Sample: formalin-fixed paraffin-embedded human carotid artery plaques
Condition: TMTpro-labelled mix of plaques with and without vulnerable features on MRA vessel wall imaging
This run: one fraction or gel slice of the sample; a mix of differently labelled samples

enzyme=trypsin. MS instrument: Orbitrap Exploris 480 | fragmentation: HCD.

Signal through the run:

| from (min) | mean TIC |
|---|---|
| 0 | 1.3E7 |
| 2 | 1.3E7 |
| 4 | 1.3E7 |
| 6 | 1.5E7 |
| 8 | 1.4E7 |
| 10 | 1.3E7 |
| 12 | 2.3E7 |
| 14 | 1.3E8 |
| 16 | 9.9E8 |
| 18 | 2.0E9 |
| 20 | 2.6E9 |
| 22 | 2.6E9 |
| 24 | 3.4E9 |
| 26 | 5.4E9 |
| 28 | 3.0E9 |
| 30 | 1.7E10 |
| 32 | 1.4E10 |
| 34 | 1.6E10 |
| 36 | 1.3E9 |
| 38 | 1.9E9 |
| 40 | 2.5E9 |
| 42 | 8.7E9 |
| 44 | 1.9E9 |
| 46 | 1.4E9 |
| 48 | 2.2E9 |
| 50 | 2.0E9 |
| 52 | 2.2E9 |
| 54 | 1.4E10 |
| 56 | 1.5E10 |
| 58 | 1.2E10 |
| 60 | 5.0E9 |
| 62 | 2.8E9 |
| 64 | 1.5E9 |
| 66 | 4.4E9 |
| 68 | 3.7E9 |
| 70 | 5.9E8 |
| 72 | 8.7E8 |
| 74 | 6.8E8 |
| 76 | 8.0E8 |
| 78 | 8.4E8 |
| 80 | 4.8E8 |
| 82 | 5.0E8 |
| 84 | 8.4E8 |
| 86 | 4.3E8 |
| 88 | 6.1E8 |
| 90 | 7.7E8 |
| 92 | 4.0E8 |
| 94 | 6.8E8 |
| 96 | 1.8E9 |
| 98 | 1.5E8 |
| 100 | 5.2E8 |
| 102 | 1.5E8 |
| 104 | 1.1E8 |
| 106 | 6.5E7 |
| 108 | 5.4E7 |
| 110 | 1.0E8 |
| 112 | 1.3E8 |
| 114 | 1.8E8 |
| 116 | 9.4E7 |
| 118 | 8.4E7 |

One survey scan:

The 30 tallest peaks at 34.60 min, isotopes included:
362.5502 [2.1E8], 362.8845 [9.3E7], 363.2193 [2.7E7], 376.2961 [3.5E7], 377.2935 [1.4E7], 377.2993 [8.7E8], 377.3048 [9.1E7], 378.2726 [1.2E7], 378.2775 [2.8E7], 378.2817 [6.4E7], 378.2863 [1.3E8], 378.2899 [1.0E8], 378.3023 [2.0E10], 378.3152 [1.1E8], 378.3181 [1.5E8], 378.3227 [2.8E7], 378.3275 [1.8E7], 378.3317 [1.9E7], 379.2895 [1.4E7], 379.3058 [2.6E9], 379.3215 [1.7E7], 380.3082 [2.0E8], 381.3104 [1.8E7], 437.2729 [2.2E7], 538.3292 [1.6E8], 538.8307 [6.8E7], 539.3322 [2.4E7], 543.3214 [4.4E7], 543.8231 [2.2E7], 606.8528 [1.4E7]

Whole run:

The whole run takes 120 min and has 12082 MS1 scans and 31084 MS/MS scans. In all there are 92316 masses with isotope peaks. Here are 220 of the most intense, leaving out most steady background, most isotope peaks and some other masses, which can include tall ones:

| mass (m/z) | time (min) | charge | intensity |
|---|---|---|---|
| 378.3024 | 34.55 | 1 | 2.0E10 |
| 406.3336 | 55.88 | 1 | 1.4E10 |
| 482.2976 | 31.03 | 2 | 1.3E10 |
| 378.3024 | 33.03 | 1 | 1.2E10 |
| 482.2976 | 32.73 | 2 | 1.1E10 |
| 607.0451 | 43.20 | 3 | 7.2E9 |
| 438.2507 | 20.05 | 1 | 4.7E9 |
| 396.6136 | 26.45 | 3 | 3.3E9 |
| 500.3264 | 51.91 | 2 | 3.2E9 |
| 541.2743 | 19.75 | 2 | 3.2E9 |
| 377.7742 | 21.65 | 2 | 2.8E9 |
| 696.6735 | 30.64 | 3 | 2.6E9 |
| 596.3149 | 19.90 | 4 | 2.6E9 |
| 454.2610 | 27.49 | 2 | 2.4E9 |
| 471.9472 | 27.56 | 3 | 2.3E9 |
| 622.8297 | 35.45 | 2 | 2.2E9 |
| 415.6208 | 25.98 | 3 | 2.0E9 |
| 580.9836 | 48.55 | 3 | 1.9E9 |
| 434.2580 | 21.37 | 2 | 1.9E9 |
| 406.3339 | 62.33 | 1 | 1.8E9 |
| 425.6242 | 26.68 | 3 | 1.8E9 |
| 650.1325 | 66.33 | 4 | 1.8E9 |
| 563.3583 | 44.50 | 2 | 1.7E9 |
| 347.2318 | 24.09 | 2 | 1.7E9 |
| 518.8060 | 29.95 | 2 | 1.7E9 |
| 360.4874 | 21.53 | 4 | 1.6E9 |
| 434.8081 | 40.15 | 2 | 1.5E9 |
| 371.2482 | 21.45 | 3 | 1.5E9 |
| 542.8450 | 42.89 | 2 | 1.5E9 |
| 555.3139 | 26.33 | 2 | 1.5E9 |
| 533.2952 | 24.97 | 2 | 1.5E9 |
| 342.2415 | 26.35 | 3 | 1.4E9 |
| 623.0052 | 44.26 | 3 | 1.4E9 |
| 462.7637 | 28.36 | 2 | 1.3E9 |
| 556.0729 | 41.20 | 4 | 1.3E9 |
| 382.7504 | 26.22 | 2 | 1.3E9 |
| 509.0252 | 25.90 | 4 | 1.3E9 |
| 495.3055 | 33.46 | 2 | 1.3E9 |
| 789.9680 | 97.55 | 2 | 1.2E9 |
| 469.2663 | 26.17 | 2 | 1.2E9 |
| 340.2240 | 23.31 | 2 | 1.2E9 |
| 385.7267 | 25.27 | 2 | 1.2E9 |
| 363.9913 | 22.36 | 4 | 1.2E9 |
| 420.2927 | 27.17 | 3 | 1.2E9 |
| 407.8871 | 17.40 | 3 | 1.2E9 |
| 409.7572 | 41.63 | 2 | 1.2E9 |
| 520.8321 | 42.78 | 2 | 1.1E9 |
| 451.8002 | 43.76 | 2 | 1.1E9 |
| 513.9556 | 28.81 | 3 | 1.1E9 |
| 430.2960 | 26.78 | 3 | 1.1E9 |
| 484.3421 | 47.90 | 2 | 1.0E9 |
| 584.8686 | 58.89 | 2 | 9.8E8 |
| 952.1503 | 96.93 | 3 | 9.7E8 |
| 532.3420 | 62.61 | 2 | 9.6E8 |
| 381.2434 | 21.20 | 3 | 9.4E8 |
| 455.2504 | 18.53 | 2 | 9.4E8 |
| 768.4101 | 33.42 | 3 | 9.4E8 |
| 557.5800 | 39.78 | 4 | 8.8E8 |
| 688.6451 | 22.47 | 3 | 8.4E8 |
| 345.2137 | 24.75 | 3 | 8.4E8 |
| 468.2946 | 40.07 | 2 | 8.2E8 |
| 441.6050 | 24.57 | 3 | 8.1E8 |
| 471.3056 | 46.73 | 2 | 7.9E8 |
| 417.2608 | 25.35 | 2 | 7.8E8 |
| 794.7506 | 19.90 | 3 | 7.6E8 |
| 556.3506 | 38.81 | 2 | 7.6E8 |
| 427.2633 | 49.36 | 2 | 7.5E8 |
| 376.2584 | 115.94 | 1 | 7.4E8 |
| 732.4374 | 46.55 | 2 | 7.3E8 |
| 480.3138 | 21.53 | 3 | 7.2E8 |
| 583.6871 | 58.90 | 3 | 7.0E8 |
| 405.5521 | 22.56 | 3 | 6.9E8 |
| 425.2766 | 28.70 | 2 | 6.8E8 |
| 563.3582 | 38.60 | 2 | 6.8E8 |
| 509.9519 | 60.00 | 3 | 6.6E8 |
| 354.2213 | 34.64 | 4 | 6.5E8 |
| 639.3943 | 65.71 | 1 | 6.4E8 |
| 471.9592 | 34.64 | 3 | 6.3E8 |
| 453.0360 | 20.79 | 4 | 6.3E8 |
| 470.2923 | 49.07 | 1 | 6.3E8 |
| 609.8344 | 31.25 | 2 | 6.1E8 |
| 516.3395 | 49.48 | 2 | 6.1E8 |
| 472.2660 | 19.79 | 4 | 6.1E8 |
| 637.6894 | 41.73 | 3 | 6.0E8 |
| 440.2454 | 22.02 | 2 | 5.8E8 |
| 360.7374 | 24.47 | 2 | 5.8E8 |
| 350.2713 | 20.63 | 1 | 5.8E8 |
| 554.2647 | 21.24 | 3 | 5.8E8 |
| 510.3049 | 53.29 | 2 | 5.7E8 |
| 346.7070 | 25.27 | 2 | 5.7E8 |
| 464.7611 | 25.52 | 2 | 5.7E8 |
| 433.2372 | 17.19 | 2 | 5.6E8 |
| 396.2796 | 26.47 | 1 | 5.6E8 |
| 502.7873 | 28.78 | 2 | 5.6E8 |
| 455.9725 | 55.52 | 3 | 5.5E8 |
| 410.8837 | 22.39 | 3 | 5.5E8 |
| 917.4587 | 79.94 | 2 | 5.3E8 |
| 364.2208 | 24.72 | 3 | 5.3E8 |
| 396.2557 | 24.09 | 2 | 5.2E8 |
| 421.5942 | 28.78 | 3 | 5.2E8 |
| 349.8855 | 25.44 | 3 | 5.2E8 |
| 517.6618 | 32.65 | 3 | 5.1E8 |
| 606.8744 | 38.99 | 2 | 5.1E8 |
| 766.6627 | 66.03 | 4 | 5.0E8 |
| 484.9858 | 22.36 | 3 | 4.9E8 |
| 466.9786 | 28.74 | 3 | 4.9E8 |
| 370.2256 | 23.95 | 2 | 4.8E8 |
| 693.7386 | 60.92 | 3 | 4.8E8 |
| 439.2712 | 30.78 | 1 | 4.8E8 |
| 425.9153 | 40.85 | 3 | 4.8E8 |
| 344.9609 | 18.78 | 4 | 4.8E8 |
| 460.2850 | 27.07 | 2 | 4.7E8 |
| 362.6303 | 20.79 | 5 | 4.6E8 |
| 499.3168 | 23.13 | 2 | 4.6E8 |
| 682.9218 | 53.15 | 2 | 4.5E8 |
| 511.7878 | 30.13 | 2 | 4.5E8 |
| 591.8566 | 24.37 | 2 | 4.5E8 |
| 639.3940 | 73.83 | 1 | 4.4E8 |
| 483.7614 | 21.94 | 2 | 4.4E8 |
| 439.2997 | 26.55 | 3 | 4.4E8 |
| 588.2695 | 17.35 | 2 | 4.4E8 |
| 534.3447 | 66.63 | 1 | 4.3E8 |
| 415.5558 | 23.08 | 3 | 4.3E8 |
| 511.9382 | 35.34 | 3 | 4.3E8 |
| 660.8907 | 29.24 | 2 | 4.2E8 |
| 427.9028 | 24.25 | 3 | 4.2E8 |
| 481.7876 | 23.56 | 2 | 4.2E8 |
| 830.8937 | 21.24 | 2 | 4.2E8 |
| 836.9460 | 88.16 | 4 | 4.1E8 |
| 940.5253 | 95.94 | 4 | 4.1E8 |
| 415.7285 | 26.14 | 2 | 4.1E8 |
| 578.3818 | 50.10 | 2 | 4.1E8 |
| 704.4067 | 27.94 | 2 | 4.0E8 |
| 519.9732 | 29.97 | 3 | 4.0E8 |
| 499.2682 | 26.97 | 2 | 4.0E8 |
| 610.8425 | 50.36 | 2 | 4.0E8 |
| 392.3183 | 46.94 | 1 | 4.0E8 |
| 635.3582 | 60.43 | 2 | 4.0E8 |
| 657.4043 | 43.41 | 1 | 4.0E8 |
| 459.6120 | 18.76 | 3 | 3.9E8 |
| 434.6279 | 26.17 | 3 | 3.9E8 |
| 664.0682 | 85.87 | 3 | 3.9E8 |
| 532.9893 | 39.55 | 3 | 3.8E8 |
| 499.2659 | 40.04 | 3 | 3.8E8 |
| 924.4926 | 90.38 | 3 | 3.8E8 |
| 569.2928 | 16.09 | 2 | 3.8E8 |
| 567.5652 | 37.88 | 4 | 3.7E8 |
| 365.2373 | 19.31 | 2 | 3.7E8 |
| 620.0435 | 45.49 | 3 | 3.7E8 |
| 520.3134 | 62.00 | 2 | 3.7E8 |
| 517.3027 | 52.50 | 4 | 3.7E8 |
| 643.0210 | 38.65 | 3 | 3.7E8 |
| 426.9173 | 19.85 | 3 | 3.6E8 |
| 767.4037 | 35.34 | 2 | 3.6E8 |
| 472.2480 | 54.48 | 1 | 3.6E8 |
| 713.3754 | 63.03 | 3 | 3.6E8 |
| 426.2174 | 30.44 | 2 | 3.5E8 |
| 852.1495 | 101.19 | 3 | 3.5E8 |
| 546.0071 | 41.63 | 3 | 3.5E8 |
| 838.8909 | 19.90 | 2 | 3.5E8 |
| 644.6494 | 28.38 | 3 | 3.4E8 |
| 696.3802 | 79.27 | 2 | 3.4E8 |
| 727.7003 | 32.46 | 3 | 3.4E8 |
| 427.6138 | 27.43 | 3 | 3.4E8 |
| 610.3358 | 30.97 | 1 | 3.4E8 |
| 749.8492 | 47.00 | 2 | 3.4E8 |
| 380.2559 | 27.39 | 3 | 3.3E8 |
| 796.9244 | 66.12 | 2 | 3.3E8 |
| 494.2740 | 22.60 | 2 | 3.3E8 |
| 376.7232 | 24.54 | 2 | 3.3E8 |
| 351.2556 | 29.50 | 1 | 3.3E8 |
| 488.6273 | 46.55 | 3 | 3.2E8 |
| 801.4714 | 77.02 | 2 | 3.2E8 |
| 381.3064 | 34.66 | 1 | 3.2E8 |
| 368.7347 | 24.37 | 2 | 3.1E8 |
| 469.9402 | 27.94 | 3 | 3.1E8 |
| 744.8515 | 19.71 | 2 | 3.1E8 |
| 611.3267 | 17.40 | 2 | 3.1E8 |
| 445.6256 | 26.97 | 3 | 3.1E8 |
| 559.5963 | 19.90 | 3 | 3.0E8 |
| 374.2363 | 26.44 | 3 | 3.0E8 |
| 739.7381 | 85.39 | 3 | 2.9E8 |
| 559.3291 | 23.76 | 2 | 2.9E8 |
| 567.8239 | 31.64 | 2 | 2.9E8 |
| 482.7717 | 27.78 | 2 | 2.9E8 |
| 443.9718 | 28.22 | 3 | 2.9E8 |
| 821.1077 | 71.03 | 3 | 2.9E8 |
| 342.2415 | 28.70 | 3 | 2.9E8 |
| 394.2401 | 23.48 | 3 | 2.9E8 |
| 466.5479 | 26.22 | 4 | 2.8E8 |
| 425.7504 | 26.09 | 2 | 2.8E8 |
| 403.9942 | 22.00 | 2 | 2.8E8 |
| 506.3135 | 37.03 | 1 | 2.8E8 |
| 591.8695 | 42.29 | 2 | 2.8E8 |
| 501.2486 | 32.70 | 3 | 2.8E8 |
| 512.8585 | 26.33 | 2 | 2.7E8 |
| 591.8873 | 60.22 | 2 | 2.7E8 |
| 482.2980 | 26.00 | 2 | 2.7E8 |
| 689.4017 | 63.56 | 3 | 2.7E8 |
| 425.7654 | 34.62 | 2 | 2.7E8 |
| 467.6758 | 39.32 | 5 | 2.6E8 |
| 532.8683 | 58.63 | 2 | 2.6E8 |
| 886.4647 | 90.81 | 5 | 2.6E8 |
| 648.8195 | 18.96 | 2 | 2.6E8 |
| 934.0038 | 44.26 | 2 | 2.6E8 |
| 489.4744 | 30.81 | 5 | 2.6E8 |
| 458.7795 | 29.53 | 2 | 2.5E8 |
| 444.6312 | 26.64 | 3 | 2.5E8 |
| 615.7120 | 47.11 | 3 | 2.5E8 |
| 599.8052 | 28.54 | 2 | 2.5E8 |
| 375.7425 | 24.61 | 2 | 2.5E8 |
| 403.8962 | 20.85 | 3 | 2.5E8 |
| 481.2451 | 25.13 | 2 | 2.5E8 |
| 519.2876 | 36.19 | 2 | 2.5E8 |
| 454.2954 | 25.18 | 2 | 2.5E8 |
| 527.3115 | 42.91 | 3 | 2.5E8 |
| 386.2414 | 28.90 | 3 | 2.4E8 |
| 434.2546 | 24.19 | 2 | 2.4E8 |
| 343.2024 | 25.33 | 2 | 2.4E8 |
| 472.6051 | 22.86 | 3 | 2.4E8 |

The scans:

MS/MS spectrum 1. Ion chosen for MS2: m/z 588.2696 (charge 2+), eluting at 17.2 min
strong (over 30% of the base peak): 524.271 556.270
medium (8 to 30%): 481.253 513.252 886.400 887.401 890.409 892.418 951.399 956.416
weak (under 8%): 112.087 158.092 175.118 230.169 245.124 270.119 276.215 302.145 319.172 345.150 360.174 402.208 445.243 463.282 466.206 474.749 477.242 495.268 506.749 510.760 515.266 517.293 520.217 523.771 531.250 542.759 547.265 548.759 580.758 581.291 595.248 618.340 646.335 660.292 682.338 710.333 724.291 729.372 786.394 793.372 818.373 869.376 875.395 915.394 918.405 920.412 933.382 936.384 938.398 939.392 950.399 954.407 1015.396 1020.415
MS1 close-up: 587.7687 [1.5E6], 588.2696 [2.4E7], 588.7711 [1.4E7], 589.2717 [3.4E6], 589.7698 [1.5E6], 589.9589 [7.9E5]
Assignments: 556.270: precursor-CH4SO^2, 175.118: y(1), 402.208: y(4)-CH4SO, 646.335: b(3)-CH4SO, 158.092: y(1)-NH3, 531.250: y(5)-CH4SO, 245.124: y(2)-NH3, 319.172: y(3), 682.338: a(3), 710.333: b(3), 517.293: b(2)-CH4SO, 660.292: y(6)-CH4SO, 302.145: y(3)-NH3, 466.206: y(4), 793.372: b(4)-CH4SO, 581.291: b(2), 724.291: y(6), 595.248: y(5), 112.087: imm R-NH3
Potential peptides:
1) [TMTpro]-M[Oxidation]EEM[Oxidation]GSR - 90%
Protein: Apolipoprotein E (APOE, P02649)

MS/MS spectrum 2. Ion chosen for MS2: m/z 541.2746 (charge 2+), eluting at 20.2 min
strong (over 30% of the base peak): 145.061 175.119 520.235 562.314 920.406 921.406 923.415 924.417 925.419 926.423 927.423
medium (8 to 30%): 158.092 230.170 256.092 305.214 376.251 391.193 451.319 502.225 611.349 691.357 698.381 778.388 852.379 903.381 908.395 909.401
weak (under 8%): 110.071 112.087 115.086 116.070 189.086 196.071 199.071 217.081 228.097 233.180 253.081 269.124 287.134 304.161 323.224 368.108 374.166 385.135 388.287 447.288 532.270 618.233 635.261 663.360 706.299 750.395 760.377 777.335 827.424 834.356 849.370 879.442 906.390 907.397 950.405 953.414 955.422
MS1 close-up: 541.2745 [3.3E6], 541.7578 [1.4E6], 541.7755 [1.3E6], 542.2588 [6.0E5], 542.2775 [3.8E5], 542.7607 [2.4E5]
Assignments: 520.235: y(4), 175.119: y(1), 562.314: b(3), 391.193: y(3), 691.357: b(4), 158.092: y(1)-NH3, 376.251: b(1), 778.388: b(5), 305.214: tag ion, 502.225: y(4)-H2O, 112.087: imm R-NH3, 706.299: y(6), 447.288: b(2), 635.261: y(5), 760.377: b(5)-H2O, 287.134: y(2)-NH3, 304.161: y(2), 374.166: y(3)-NH3, 663.360: a(4), 750.395: a(5), 618.233: y(5)-NH3, 532.270: precursor-H2O^2
Potential peptides:
1) [TMTpro]-AADESER - 99%
Protein: Tropomyosin alpha-1 chain (TPM1, P09493) (or a close relative)

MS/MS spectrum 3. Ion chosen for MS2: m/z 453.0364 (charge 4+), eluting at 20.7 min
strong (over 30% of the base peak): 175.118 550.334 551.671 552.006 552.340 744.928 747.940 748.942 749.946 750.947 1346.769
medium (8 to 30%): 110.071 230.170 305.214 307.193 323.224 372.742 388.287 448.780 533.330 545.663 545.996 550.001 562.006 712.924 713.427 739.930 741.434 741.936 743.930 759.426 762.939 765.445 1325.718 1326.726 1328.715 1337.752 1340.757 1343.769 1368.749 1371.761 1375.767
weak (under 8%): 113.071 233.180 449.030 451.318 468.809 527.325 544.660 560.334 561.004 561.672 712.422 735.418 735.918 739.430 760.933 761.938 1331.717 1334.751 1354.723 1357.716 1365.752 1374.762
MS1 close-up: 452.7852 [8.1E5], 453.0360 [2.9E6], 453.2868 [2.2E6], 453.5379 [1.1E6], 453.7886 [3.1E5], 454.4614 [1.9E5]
Assignments: 175.118: y(1), 110.071: imm H, 533.330: b(4)^2, 372.742: y(3)^2, 305.214: tag ion, 448.780: precursor-NH3^4, 449.030: precursor-NH3^4 iso1, 468.809: b(3)^2
Potential peptides:
1) [TMTpro]-K[TMTpro]AQEHK[TMTpro]R - 90%
Protein: Transgelin (TAGLN, Q01995)

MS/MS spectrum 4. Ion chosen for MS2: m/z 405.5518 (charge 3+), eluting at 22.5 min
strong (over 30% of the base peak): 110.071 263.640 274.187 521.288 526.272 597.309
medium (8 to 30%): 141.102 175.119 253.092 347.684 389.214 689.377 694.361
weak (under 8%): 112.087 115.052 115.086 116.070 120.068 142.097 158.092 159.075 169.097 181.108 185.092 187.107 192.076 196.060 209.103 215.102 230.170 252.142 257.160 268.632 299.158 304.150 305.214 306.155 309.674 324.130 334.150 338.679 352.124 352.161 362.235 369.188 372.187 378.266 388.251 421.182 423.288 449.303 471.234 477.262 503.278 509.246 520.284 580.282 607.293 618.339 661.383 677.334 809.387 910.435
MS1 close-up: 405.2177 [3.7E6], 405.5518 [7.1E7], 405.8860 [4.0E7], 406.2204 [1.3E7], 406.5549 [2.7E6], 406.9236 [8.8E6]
Assignments: 521.288: b(2), 274.187: y(2), 110.071: imm H, 263.640: y(4)^2, 526.272: y(4), 597.309: y(5), 694.361: y(6), 389.214: y(3), 175.119: y(1), 141.102: PA-CO internal, 253.092: HD internal, 689.377: b(4), 347.684: y(6)^2, 299.158: y(5)^2, 421.182: DPAH internal, 661.383: a(4), 305.214: tag ion, 618.339: b(3), 169.097: PA internal, 158.092: y(1)-NH3, 257.160: y(2)-NH3, 209.103: AH internal, 509.246: y(4)-NH3, 324.130: AHD internal, 187.107: DV-CO internal, 809.387: y(7), 181.108: AH-CO internal, 503.278: b(2)-H2O, 306.155: PAH internal, 372.187: y(3)-NH3, 352.161: HDV internal, 378.266: a(1), 677.334: y(6)-NH3, 112.087: imm R-NH3, 471.234: b(6)^2, 338.679: y(6)-H2O^2, 580.282: y(5)-NH3, 215.102: DV internal
Potential peptides:
1) [TMTpro]-TDPAHDVR - 99%
Protein: Collagen alpha-1(VI) chain (COL6A1, P12109)

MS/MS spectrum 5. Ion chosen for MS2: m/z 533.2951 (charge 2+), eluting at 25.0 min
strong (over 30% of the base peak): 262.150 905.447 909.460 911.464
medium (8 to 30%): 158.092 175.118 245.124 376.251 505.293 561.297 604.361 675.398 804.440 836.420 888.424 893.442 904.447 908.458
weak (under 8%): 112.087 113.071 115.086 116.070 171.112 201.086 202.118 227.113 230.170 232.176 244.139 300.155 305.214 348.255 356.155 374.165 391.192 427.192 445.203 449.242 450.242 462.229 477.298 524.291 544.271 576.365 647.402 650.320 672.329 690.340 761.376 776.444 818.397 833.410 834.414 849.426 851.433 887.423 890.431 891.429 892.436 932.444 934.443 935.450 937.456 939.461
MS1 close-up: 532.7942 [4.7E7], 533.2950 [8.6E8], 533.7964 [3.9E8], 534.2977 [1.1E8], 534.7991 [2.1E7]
Assignments: 262.150: y(2), 175.118: y(1), 804.440: b(5), 675.398: b(4), 604.361: b(3), 505.293: b(2), 561.297: y(5), 245.124: y(2)-NH3, 158.092: y(1)-NH3, 376.251: b(1), 690.340: y(6), 112.087: imm R-NH3, 776.444: a(5), 524.291: precursor-H2O^2, 462.229: y(4), 576.365: a(3), 305.214: tag ion, 445.203: y(4)-NH3, 477.298: a(2), 300.155: EVA internal, 244.139: y(2)-H2O, 348.255: a(1), 391.192: y(3), 374.165: y(3)-NH3, 544.271: y(5)-NH3, 647.402: a(4), 672.329: y(6)-H2O
Potential peptides:
1) [TMTpro]-AEVAESR - 99%
Protein: Isoform 2 of Tropomyosin beta chain (TPM2, P07951-2) (or a close relative)

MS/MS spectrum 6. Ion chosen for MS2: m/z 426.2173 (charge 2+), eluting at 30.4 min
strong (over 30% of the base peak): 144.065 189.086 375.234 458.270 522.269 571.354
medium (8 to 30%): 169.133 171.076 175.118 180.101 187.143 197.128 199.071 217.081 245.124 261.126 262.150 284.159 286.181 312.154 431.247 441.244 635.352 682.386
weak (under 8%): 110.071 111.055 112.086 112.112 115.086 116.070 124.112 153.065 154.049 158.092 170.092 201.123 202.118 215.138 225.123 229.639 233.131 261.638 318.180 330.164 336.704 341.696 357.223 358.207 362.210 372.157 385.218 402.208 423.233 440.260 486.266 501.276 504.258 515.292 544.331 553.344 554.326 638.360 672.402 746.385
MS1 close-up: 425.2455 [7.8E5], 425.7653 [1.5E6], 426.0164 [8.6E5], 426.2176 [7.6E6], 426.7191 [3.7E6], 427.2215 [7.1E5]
Assignments: 458.270: y(4)-CH4SO, 571.354: y(5)-CH4SO, 375.234: y(3), 522.269: y(4), 189.086: a(2), 262.150: y(2), 175.118: y(1), 635.352: y(5), 217.081: b(2), 199.071: b(2)-H2O, 187.143: TL-CO internal, 312.154: b(3)-H2O, 245.124: y(2)-NH3, 286.181: y(5)-CH4SO^2, 197.128: TL-H2O internal, 261.126: LM[Oxidation] internal, 229.639: y(4)-CH4SO^2, 158.092: y(1)-NH3, 358.207: y(3)-NH3, 233.131: LM[Oxidation]-CO internal, 318.180: y(5)^2, 357.223: y(3)-H2O, 330.164: b(3), 215.138: TL internal, 112.086: imm R-NH3, 504.258: y(4)-H2O, 672.402: y(6)-CH4SO, 201.123: IS internal, 261.638: y(4)^2
Potential peptides:
1) DTLM[Oxidation]ISR - 99%
Protein: Immunoglobulin gamma-1 heavy chain (P0DOX5) (or a close relative)

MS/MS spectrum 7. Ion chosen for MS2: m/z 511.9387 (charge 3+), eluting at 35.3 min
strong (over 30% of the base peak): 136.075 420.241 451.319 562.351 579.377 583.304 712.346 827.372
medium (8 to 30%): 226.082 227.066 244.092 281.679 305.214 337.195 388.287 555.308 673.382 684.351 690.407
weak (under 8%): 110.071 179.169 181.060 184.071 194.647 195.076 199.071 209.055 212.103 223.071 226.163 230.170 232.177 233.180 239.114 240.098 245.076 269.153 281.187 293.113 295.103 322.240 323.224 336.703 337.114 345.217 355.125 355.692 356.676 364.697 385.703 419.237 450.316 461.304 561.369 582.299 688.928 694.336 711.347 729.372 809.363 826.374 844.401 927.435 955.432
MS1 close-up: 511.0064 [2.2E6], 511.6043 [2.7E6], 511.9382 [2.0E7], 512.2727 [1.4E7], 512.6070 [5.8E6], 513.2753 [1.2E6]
Assignments: 451.319: y(1), 420.241: b(1), 583.304: b(2), 712.346: b(3), 136.075: imm Y, 827.372: b(4), 562.351: y(2)-NH3, 579.377: y(2), 305.214: tag ion, 555.308: a(2), 684.351: a(3), 244.092: DQ internal, 227.066: ED-H2O internal, 281.679: y(2)-NH3^2, 690.407: y(3)-NH3, 955.432: b(5), 809.363: b(4)-H2O, 561.369: y(2)-H2O, 927.435: a(5), 293.113: YE internal, 226.163: y(1)^2, 245.076: ED internal, 694.336: b(3)-H2O
Potential peptides:
1) [TMTpro]-DYEDQQK[TMTpro] - 99%
Protein: Fibrinogen alpha chain (FGA, P02671)

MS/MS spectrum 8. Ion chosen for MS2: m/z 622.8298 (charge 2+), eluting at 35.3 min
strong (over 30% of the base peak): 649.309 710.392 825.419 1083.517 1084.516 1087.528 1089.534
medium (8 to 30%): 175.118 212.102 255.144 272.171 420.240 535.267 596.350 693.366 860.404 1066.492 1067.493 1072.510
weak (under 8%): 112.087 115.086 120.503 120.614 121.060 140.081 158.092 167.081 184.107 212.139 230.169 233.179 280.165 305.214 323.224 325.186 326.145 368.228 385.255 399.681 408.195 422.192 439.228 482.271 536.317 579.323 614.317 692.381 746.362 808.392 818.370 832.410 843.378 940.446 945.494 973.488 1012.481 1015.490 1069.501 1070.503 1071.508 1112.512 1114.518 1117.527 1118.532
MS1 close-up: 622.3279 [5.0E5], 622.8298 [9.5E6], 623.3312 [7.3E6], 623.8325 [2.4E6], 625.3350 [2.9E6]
Assignments: 710.392: y(6), 825.419: y(7), 649.309: b(3), 535.267: b(2), 596.350: y(5), 860.404: b(5), 255.144: y(2)-NH3, 272.171: y(2), 212.102: NP internal, 693.366: y(6)-NH3, 420.240: b(1), 175.118: y(1), 973.488: b(6), 579.323: y(5)-NH3, 482.271: y(4)-NH3, 945.494: a(6), 325.186: PNL internal, 385.255: y(3), 832.410: a(5), 368.228: y(3)-NH3, 614.317: precursor-NH3^2, 112.087: imm R-NH3, 184.107: NP-CO internal, 439.228: NPNL internal, 158.092: y(1)-NH3, 305.214: tag ion, 808.392: y(7)-NH3, 746.362: b(4), 843.378: b(5)-NH3, 326.145: NPN internal
Potential peptides:
1) [TMTpro]-DDNPNLPR - 99%
Protein: Albumin (ALB, P02768)

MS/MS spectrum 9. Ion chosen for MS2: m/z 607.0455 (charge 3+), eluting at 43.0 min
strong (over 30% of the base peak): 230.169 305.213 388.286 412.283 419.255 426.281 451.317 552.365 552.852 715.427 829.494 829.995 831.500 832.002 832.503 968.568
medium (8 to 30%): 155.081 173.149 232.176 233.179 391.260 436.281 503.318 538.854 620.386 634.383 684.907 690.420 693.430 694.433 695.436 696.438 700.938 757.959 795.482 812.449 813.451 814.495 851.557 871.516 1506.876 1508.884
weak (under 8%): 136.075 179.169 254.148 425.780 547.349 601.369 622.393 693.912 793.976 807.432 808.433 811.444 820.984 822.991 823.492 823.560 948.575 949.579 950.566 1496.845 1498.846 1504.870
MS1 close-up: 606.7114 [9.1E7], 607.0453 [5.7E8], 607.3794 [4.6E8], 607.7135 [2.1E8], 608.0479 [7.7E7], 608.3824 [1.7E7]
Assignments: 968.568: y(6), 419.255: b(1), 715.427: y(3), 305.213: tag ion, 426.281: b(2)^2, 552.365: y(2), 451.317: y(1), 552.852: b(5)^2, 503.318: b(4)^2, 634.383: b(6)^2, 851.557: b(2), 871.516: y(5), 700.938: y(7)^2, 391.260: a(1), 684.907: b(7)^2, 814.495: y(4), 254.148: PGV internal, 950.566: y(6)-H2O, 136.075: imm Y, 823.560: a(2), 601.369: precursor-NH3^3
Potential peptides:
1) [TMTpro]-NK[TMTpro]PGVYTK[TMTpro] - 99%
Protein: Serine protease 1 (PRSS1, P00760, Bos taurus) (or a close relative), a common contaminant

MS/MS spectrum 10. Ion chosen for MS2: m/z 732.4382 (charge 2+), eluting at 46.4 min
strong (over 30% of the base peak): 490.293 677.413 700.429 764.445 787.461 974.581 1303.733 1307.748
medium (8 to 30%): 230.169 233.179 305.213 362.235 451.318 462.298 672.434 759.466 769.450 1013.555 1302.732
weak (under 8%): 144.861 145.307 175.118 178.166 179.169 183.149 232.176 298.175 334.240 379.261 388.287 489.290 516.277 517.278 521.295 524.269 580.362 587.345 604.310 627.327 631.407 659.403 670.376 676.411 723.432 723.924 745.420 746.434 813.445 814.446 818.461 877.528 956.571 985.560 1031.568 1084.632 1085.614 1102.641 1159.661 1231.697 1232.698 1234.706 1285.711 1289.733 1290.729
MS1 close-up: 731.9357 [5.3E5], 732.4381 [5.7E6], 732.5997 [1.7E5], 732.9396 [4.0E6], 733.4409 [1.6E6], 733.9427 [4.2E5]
Assignments: 677.413: y(3), 490.293: b(2), 974.581: y(6), 764.445: y(4), 787.461: b(5), 700.429: b(4), 362.235: b(1), 451.318: y(1), 462.298: a(2), 305.213: tag ion, 672.434: a(4), 1013.555: b(7), 759.466: a(5), 769.450: b(5)-H2O, 877.528: y(5), 587.345: b(3), 723.924: precursor-NH3^2, 580.362: y(2), 1085.614: y(7)-NH3, 956.571: y(6)-H2O, 723.432: precursor-H2O^2, 746.434: y(4)-H2O, 298.175: PLS internal, 1084.632: y(7)-H2O, 524.269: PLSPE internal, 659.403: y(3)-H2O, 1102.641: y(7), 985.560: a(7), 334.240: a(1)
Potential peptides:
1) [TMTpro]-GQPLSPEK[TMTpro] - 99%
Protein: Immunoglobulin heavy constant mu (IGHM, P01871)

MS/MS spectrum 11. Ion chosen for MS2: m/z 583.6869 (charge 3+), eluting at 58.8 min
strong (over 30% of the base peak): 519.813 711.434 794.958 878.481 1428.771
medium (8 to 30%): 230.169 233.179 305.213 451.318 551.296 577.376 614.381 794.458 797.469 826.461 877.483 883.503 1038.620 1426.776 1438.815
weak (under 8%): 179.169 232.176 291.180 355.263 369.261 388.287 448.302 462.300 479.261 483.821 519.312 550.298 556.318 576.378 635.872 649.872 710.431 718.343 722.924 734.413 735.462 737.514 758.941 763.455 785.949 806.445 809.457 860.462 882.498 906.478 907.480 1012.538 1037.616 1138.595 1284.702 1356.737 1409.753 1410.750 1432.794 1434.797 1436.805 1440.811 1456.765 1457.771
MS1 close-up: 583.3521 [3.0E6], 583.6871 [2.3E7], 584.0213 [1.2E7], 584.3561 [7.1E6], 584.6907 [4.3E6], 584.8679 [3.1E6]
Assignments: 711.434: y(3), 519.813: b(4)^2, 451.318: y(1), 883.503: y(5), 1038.620: b(4), 826.461: y(4), 1012.538: y(6), 369.261: b(1)^2, 737.514: b(1), 809.457: y(4)-NH3, 462.300: b(3)^2, 649.872: b(6)^2
Potential peptides:
1) [TMTpro]-K[TMTpro]Q[Deamidated]GDLM[Oxidation]K[TMTpro] - 80%
2) something unlisted - 20%
Protein: Catenin alpha-1 (CTNNA1, P35221), if the peptide is right

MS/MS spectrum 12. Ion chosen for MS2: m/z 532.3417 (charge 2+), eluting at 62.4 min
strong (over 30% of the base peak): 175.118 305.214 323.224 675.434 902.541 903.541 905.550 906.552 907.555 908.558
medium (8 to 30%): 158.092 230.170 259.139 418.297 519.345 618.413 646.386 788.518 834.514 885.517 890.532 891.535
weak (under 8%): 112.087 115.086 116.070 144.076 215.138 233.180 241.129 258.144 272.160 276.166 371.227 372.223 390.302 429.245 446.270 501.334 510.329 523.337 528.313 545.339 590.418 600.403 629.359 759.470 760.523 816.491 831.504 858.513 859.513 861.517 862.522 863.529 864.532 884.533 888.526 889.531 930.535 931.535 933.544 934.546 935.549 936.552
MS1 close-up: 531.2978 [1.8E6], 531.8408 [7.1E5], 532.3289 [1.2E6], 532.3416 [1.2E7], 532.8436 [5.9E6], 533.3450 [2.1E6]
Assignments: 175.118: y(1), 675.434: b(4), 305.214: tag ion, 259.139: y(2)-NH3, 788.518: b(5), 519.345: b(2), 418.297: b(1), 646.386: y(6), 158.092: y(1)-NH3, 618.413: b(3), 446.270: y(4), 390.302: a(1), 545.339: y(5), 760.523: a(5), 276.166: y(2), 429.245: y(4)-NH3, 112.087: imm R-NH3, 371.227: TVGL internal, 523.337: precursor-H2O^2, 372.223: y(3)-NH3, 501.334: b(2)-H2O, 629.359: y(6)-NH3, 258.144: TVG internal, 600.403: b(3)-H2O, 272.160: GLT internal, 528.313: y(5)-NH3, 590.418: a(3)
Potential peptides:
1) [TMTpro]-LTVGLTR - 99%
Protein: Fibronectin (FN1, P02751)

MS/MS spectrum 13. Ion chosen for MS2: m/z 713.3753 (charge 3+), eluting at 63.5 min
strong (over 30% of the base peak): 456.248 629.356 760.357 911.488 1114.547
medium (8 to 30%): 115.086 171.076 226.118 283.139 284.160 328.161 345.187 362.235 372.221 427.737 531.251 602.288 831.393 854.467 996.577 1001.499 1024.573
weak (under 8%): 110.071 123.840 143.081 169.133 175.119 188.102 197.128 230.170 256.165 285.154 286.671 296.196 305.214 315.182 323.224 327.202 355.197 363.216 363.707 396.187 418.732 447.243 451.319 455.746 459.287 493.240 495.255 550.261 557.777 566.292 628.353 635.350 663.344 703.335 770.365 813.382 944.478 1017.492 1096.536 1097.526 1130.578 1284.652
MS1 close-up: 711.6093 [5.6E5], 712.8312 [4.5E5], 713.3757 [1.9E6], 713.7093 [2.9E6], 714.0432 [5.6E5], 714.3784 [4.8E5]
Assignments: 1114.547: y(12), 629.356: b(4), 760.357: y(8), 911.488: b(7), 831.393: y(9), 1024.573: b(8), 171.076: P[Oxidation]G internal, 362.235: b(1), 345.187: y(3), 226.118: PQ internal, 284.160: GLP[Oxidation] internal, 531.251: y(5), 996.577: a(8), 602.288: y(6), 1001.499: y(11), 328.161: y(3)-NH3, 854.467: b(6), 283.139: GPQ internal, 175.119: y(1), 703.335: y(7), 557.777: y(12)^2, 1096.536: y(12)-H2O, 355.197: P[Oxidation]GLA internal, 305.214: tag ion, 1284.652: y(14), 944.478: y(10), 459.287: b(2), 143.081: P[Oxidation]G-CO internal, 550.261: PP[Oxidation]GPQG internal, 1097.526: y(12)-NH3, 813.382: y(9)-H2O, 396.187: P[Oxidation]GPQ internal, 493.240: PP[Oxidation]GPQ internal, 566.292: P[Oxidation]GPQGL internal
Potential peptides:
1) [TMTpro]-GPP[Oxidation]GPQGLP[Oxidation]GLAGTAGEP[Oxidation]GR - 75%
2) something unlisted - 25%
Protein: Collagen alpha-1(III) chain (COL3A1, P02461), if the peptide is right

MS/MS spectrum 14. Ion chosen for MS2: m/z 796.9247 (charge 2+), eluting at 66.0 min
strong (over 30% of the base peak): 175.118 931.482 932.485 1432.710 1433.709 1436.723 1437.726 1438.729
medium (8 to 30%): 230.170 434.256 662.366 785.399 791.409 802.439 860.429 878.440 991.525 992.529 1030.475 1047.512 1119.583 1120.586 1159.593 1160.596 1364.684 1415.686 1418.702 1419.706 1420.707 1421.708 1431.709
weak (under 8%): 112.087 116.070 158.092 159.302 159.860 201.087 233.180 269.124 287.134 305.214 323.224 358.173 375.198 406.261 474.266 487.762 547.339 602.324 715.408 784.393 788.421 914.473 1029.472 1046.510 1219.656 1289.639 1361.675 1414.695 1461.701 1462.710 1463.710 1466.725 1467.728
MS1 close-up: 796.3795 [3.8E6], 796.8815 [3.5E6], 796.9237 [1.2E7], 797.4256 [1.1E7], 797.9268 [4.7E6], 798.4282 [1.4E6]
Assignments: 175.118: y(1), 931.482: y(8), 434.256: b(1), 878.440: b(5), 662.366: b(3), 802.439: y(7), 1159.593: y(10), 992.529: b(6) iso1, 791.409: b(4), 991.525: b(6), 860.429: b(5)-H2O, 1119.583: b(7), 375.198: y(3), 1046.510: y(9), 158.092: y(1)-NH3, 305.214: tag ion, 547.339: b(2), 406.261: a(1), 474.266: y(4), 602.324: y(5), 715.408: y(6), 287.134: y(2)-NH3, 358.173: y(3)-NH3, 112.087: imm R-NH3
Potential peptides:
1) [TMTpro]-ELDESLQVAER - 99%
Protein: Clusterin (CLU, P10909)

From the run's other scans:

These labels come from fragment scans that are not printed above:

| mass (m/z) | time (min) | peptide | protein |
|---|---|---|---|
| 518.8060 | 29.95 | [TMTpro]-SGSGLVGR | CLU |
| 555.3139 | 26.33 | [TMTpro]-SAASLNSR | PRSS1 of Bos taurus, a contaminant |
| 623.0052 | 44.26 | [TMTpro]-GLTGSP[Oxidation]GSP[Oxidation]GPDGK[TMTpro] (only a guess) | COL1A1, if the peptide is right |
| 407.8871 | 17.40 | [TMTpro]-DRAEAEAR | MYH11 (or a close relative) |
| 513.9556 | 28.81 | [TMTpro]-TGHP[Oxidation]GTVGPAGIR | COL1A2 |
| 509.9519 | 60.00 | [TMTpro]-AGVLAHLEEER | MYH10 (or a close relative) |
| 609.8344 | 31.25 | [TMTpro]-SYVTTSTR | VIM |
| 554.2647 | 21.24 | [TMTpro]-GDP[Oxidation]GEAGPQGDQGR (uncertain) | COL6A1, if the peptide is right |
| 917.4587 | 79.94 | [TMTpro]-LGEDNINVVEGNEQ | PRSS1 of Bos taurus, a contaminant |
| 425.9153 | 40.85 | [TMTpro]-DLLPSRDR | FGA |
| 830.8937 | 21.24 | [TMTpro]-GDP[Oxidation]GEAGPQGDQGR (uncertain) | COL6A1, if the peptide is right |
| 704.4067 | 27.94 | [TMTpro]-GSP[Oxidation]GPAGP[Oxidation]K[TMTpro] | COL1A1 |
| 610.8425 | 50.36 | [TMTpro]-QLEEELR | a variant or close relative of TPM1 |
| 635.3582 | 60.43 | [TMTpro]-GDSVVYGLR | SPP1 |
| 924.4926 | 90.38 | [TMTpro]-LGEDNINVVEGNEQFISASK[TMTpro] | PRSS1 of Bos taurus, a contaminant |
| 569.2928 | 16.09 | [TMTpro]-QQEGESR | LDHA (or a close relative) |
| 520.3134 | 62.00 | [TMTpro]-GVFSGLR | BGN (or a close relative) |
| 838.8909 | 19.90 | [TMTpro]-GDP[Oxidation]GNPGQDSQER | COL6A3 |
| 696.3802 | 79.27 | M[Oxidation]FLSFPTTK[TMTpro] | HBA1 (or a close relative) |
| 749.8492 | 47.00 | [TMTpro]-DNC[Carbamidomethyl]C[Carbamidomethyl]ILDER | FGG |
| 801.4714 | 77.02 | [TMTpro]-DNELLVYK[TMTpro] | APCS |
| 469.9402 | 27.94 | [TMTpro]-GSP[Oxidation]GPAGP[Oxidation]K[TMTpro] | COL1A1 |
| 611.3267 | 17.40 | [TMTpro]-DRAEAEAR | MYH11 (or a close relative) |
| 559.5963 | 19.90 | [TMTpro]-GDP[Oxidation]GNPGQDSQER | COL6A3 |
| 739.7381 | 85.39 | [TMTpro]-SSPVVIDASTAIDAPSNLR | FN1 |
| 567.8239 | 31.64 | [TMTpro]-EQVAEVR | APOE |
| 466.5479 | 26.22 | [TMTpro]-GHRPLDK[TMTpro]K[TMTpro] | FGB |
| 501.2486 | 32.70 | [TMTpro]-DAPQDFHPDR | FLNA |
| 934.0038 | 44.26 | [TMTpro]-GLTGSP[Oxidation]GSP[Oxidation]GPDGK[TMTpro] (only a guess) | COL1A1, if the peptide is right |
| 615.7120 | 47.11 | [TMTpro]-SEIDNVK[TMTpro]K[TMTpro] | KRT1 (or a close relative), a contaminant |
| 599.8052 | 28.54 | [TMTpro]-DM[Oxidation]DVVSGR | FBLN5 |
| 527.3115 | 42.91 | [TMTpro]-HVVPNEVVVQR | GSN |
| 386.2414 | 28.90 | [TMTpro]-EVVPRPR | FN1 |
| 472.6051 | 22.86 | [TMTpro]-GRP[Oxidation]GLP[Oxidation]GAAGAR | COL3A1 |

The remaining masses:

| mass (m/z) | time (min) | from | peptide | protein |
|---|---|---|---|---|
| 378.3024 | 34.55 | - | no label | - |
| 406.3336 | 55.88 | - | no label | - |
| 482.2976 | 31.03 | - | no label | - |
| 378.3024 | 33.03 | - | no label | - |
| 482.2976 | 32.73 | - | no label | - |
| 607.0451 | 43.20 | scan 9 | [TMTpro]-NK[TMTpro]PGVYTK[TMTpro] | PRSS1 of Bos taurus (or a close relative), a contaminant |
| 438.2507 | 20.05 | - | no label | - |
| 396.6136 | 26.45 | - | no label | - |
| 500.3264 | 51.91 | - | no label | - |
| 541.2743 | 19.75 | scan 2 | [TMTpro]-AADESER | TPM1 (or a close relative) |
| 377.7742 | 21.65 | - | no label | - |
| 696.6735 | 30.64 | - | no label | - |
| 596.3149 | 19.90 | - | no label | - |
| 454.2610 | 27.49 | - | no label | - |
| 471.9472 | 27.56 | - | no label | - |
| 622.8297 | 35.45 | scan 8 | [TMTpro]-DDNPNLPR | ALB |
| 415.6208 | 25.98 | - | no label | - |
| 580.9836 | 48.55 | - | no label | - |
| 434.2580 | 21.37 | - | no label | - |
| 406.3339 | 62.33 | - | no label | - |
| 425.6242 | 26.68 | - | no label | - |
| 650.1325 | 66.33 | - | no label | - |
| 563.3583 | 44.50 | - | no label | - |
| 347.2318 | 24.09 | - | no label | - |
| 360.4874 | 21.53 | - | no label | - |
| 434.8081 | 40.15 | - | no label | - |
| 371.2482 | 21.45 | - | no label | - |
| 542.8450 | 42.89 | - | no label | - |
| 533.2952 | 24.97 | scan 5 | [TMTpro]-AEVAESR | TPM2 (or a close relative) |
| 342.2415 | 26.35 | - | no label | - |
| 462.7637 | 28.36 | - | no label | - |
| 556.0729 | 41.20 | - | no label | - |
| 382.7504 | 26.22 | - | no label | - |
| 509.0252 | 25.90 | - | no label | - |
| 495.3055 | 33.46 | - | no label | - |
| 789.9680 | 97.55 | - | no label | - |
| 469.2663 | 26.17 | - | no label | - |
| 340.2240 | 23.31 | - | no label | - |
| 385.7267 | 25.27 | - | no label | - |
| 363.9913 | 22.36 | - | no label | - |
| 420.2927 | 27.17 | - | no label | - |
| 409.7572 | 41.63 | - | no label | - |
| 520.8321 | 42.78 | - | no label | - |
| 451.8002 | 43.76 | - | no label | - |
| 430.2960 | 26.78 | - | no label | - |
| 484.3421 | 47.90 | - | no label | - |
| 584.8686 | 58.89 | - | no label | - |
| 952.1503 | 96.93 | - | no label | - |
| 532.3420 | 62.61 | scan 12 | [TMTpro]-LTVGLTR | FN1 |
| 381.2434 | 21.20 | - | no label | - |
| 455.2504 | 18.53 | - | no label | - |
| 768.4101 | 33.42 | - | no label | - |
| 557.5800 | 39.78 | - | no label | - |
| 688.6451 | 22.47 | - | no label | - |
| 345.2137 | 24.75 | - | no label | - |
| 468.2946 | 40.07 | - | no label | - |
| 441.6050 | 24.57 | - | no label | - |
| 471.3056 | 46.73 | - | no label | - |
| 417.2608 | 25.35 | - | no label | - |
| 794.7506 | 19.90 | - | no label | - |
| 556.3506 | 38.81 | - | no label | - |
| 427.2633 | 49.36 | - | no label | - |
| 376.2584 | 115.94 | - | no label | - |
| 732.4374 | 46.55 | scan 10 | [TMTpro]-GQPLSPEK[TMTpro] | IGHM |
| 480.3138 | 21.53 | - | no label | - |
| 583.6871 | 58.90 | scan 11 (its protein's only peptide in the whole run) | [TMTpro]-K[TMTpro]Q[Deamidated]GDLM[Oxidation]K[TMTpro] (uncertain) | CTNNA1, if the peptide is right (rests on one peptide) |
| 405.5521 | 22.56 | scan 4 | [TMTpro]-TDPAHDVR | COL6A1 |
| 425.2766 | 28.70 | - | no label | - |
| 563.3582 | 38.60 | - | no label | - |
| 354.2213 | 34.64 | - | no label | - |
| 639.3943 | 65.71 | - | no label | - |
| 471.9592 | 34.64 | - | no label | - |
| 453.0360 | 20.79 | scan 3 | [TMTpro]-K[TMTpro]AQEHK[TMTpro]R | TAGLN |
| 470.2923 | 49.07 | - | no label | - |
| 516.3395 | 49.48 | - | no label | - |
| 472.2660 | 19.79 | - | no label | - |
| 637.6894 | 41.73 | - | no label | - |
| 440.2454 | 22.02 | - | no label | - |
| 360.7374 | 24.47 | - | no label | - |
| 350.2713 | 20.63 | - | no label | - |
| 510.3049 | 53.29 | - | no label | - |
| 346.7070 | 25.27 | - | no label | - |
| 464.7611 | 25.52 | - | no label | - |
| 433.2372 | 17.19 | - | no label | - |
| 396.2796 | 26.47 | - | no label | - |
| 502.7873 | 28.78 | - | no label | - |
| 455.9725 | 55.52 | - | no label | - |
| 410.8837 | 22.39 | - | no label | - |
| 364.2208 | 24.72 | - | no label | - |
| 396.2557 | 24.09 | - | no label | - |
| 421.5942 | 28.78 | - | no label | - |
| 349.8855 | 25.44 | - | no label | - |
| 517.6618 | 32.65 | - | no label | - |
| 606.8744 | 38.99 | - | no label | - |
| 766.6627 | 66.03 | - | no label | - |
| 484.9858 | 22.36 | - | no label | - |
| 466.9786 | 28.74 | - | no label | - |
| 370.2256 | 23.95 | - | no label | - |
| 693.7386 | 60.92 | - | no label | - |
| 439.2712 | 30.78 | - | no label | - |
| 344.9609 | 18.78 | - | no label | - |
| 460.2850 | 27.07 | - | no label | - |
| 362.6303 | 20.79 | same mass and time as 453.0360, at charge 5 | [TMTpro]-K[TMTpro]AQEHK[TMTpro]R | TAGLN |
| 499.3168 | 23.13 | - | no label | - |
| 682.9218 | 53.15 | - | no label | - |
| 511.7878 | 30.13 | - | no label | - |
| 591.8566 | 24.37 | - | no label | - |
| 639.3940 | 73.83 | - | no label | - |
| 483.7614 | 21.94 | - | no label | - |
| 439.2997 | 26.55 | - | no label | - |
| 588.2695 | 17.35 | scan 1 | [TMTpro]-M[Oxidation]EEM[Oxidation]GSR | APOE |
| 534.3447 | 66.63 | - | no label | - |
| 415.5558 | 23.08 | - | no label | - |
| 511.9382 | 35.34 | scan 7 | [TMTpro]-DYEDQQK[TMTpro] | FGA |
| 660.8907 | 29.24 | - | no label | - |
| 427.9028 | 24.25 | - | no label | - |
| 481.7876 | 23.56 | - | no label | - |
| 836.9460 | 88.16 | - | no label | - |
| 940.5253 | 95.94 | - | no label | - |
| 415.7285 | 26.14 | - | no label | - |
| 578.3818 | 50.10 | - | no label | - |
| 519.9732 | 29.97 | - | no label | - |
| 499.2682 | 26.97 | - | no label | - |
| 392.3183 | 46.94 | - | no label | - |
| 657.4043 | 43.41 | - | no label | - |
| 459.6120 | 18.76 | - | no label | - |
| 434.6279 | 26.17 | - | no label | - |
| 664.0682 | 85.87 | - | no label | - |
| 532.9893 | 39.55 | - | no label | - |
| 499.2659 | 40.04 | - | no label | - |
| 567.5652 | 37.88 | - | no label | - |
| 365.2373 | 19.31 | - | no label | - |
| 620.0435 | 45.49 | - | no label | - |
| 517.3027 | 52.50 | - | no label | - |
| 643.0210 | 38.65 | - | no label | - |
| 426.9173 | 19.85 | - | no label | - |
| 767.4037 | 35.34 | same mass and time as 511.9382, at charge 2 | [TMTpro]-DYEDQQK[TMTpro] | FGA |
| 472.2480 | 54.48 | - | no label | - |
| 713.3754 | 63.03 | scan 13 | [TMTpro]-GPP[Oxidation]GPQGLP[Oxidation]GLAGTAGEP[Oxidation]GR (uncertain) | COL3A1, if the peptide is right |
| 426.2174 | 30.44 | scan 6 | DTLM[Oxidation]ISR | Immunoglobulin gamma-1 heavy chain (P0DOX5) (or a close relative) |
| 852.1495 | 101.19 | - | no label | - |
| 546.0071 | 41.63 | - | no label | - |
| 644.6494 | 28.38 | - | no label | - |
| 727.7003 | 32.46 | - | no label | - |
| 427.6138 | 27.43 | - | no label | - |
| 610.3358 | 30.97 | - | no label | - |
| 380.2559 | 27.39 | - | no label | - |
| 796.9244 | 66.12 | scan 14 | [TMTpro]-ELDESLQVAER | CLU |
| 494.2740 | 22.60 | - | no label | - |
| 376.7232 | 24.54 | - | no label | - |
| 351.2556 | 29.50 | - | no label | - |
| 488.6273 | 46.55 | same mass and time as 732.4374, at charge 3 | [TMTpro]-GQPLSPEK[TMTpro] | IGHM |
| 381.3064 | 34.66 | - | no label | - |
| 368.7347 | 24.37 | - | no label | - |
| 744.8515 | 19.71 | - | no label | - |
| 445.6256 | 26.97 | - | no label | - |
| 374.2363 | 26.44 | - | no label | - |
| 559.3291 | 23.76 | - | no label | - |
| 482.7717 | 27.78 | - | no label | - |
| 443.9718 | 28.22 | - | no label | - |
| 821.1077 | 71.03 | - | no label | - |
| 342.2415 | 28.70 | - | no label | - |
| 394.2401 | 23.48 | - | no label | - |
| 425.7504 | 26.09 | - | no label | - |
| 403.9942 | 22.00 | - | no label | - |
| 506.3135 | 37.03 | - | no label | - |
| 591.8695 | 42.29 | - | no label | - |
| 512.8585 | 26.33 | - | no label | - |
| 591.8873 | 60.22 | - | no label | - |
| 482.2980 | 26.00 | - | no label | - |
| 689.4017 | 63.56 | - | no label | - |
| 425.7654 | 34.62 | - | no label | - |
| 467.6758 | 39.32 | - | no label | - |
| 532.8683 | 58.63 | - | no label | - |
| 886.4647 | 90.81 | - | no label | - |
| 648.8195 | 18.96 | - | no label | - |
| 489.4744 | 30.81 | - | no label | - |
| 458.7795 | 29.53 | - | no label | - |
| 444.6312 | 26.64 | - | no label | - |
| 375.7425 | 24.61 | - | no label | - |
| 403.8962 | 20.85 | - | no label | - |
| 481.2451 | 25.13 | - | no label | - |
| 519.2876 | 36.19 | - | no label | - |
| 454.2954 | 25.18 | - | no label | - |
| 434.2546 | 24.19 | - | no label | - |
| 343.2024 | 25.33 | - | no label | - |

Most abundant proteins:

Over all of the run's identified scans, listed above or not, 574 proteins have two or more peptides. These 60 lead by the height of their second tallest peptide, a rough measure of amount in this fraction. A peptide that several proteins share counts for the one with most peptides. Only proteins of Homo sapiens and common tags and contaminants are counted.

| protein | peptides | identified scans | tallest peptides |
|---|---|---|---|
| Serine protease 1 (PRSS1, P00760, Bos taurus), a common contaminant | 16 | 85 | 7.2E9 1.5E9 5.3E8 |
| Vimentin (VIM, P08670) | 38 | 77 | 7.1E8 6.1E8 1.8E8 |
| Fibrinogen alpha chain (FGA, P02671) | 32 | 65 | 4.8E8 4.3E8 9.4E7 |
| Collagen alpha-1(VI) chain (COL6A1, P12109) | 17 | 32 | 6.9E8 4.2E8 5.8E7 |
| Tropomyosin alpha-1 chain (TPM1, P09493) | 22 | 43 | 3.2E9 4.0E8 1.2E8 |
| Clusterin (CLU, P10909) | 15 | 32 | 1.7E9 3.3E8 5.4E7 |
| Fibronectin (FN1, P02751) | 64 | 100 | 9.6E8 2.9E8 2.4E8 |
| Apolipoprotein E (APOE, P02649) | 12 | 21 | 4.4E8 2.9E8 6.0E7 |
| Collagen alpha-1(I) chain (COL1A1, P02452) | 40 | 66 | 4.0E8 2.6E8 1.2E8 |
| Collagen alpha-1(III) chain (COL3A1, P02461) | 19 | 37 | 3.6E8 2.4E8 1.3E8 |
| Collagen alpha-2(I) chain (COL1A2, P08123) | 13 | 18 | 1.1E9 2.4E8 8.0E7 |
| Complement component C9 (C9, P02748) | 14 | 20 | 2.1E8 2.1E8 7.5E6 |
| Keratin, type II cytoskeletal 1 (KRT1, P04264), a common contaminant | 36 | 53 | 2.5E8 2.0E8 1.6E8 |
| Immunoglobulin heavy constant mu (IGHM, P01871) | 19 | 26 | 7.3E8 2.0E8 1.7E7 |
| Complement C3 (C3, P01024) | 40 | 59 | 1.9E8 1.8E8 7.3E7 |
| Fibrinogen gamma chain (FGG, P02679) | 20 | 40 | 3.4E8 1.6E8 1.5E8 |
| Collagen alpha-3(VI) chain (COL6A3, P12111) | 64 | 80 | 3.0E8 1.4E8 7.9E7 |
| Hemoglobin subunit alpha (HBA1, P69905) | 10 | 25 | 3.4E8 1.4E8 7.4E6 |
| Filamin-A (FLNA, P21333) | 43 | 51 | 2.8E8 1.3E8 1.1E8 |
| Transgelin (TAGLN, Q01995) | 19 | 43 | 6.3E8 1.3E8 6.5E7 |
| Albumin (ALB, P02768) | 70 | 105 | 2.2E9 1.1E8 5.9E7 |
| Histone H2B type 1-D (H2BC5, P58876) (or a close relative) | 7 | 10 | 2.4E8 1.0E8 6.5E6 |
| Vinculin (VCL, P18206) | 20 | 21 | 1.6E8 9.8E7 8.9E7 |
| Fibrinogen beta chain (FGB, P02675) | 32 | 52 | 2.8E8 8.7E7 4.0E7 |
| Vitronectin (VTN, P04004) | 16 | 36 | 8.3E7 7.6E7 3.4E7 |
| Apolipoprotein A-IV (APOA4, P06727) | 7 | 8 | 7.8E7 7.2E7 1.7E7 |
| Pyruvate kinase PKM (PKM, P14618) | 18 | 27 | 7.0E7 7.0E7 5.8E7 |
| Complement C5 (C5, P01031) | 8 | 9 | 7.9E7 7.0E7 3.5E6 |
| Adipocyte enhancer-binding protein 1 (AEBP1, Q8IUX7) | 6 | 6 | 1.2E8 6.4E7 2.0E7 |
| Keratin, type I cytoskeletal 10 (KRT10, P13645), a common contaminant | 16 | 18 | 2.3E8 6.3E7 5.0E6 |
| Immunoglobulin kappa variable 3D-11 (IGKV3D-11, A0A0A0MRZ8) (or a close relative) | 2 | 5 | 1.7E8 6.3E7 |
| Myosin-10 (MYH10, P35580) | 35 | 47 | 6.6E8 6.2E7 3.0E7 |
| Caldesmon (CALD1, Q05682) | 23 | 25 | 1.0E8 6.2E7 4.3E7 |
| Basement membrane-specific heparan sulfate proteoglycan core protein (HSPG2, P98160) | 28 | 30 | 8.2E7 6.0E7 2.1E7 |
| Inter-alpha-trypsin inhibitor heavy chain H2 (ITIH2, P19823) | 11 | 15 | 8.8E7 6.0E7 4.7E7 |
| Histone H1.4 (H1-4, P10412) | 5 | 6 | 6.6E7 6.0E7 3.7E7 |
| Myosin-11 (MYH11, P35749) | 61 | 81 | 1.2E9 5.9E7 3.2E7 |
| Keratin, type I cytoskeletal 9 (KRT9, P35527), a common contaminant | 18 | 27 | 7.6E7 5.9E7 2.5E7 |
| Alpha-actinin-1 (ACTN1, P12814) | 19 | 26 | 8.2E7 5.9E7 9.9E6 |
| Transforming growth factor-beta-induced protein ig-h3 (TGFBI, Q15582) | 7 | 16 | 5.5E7 5.5E7 7.7E6 |
| Apolipoprotein B-100 (APOB, P04114) | 75 | 88 | 6.7E7 4.6E7 3.5E7 |
| Plectin (PLEC, Q15149) | 31 | 38 | 5.6E7 4.6E7 4.4E7 |
| Histone H4 (H4C1, P62805) | 7 | 8 | 4.8E7 4.1E7 1.7E6 |
| Endoplasmin (HSP90B1, P14625) | 7 | 7 | 8.0E7 4.1E7 2.7E6 |
| Apolipoprotein A-I (APOA1, P02647) | 13 | 26 | 8.0E7 3.8E7 3.6E7 |
| Nexilin (NEXN, Q0ZGT2) | 3 | 3 | 8.6E7 3.4E7 1.0E7 |
| Cofilin-1 (CFL1, P23528) | 4 | 7 | 3.2E7 3.2E7 7.4E5 |
| Moesin (MSN, P26038) | 18 | 22 | 7.3E7 3.0E7 2.6E7 |
| Talin-1 (TLN1, Q9Y490) | 16 | 19 | 3.3E7 3.0E7 2.4E7 |
| Transgelin-2 (TAGLN2, P37802) | 9 | 13 | 5.6E7 3.0E7 2.5E6 |
| Latent-transforming growth factor beta-binding protein 2 (LTBP2, Q14767) | 4 | 5 | 7.7E7 2.9E7 5.9E6 |
| PDZ and LIM domain protein 5 (PDLIM5, Q96HC4) | 3 | 3 | 4.0E7 2.8E7 5.1E6 |
| Antithrombin-III (SERPINC1, P01008) | 11 | 21 | 2.4E8 2.7E7 3.7E6 |
| Actin, cytoplasmic 2 (ACTG1, P63261) (or a close relative) | 24 | 32 | 2.7E7 2.6E7 2.5E7 |
| Microfibril-associated glycoprotein 4 (MFAP4, P55083) | 7 | 18 | 2.5E7 2.4E7 4.3E6 |
| Complement C1q subcomponent subunit B (C1QB, P02746) | 7 | 12 | 5.3E7 2.4E7 1.1E7 |
| Myosin-9 (MYH9, P35579) | 38 | 50 | 7.9E7 2.3E7 2.1E7 |
| Periostin (POSTN, Q15063) | 27 | 34 | 5.6E7 2.3E7 1.3E7 |
| All-trans-retinol dehydrogenase [NAD(+)] ADH1B (ADH1B, P00325) | 7 | 8 | 3.2E7 2.3E7 1.2E7 |
| Tubulin alpha-1B chain (TUBA1B, P68363) (or a close relative) | 8 | 12 | 1.4E8 2.1E7 3.4E6 |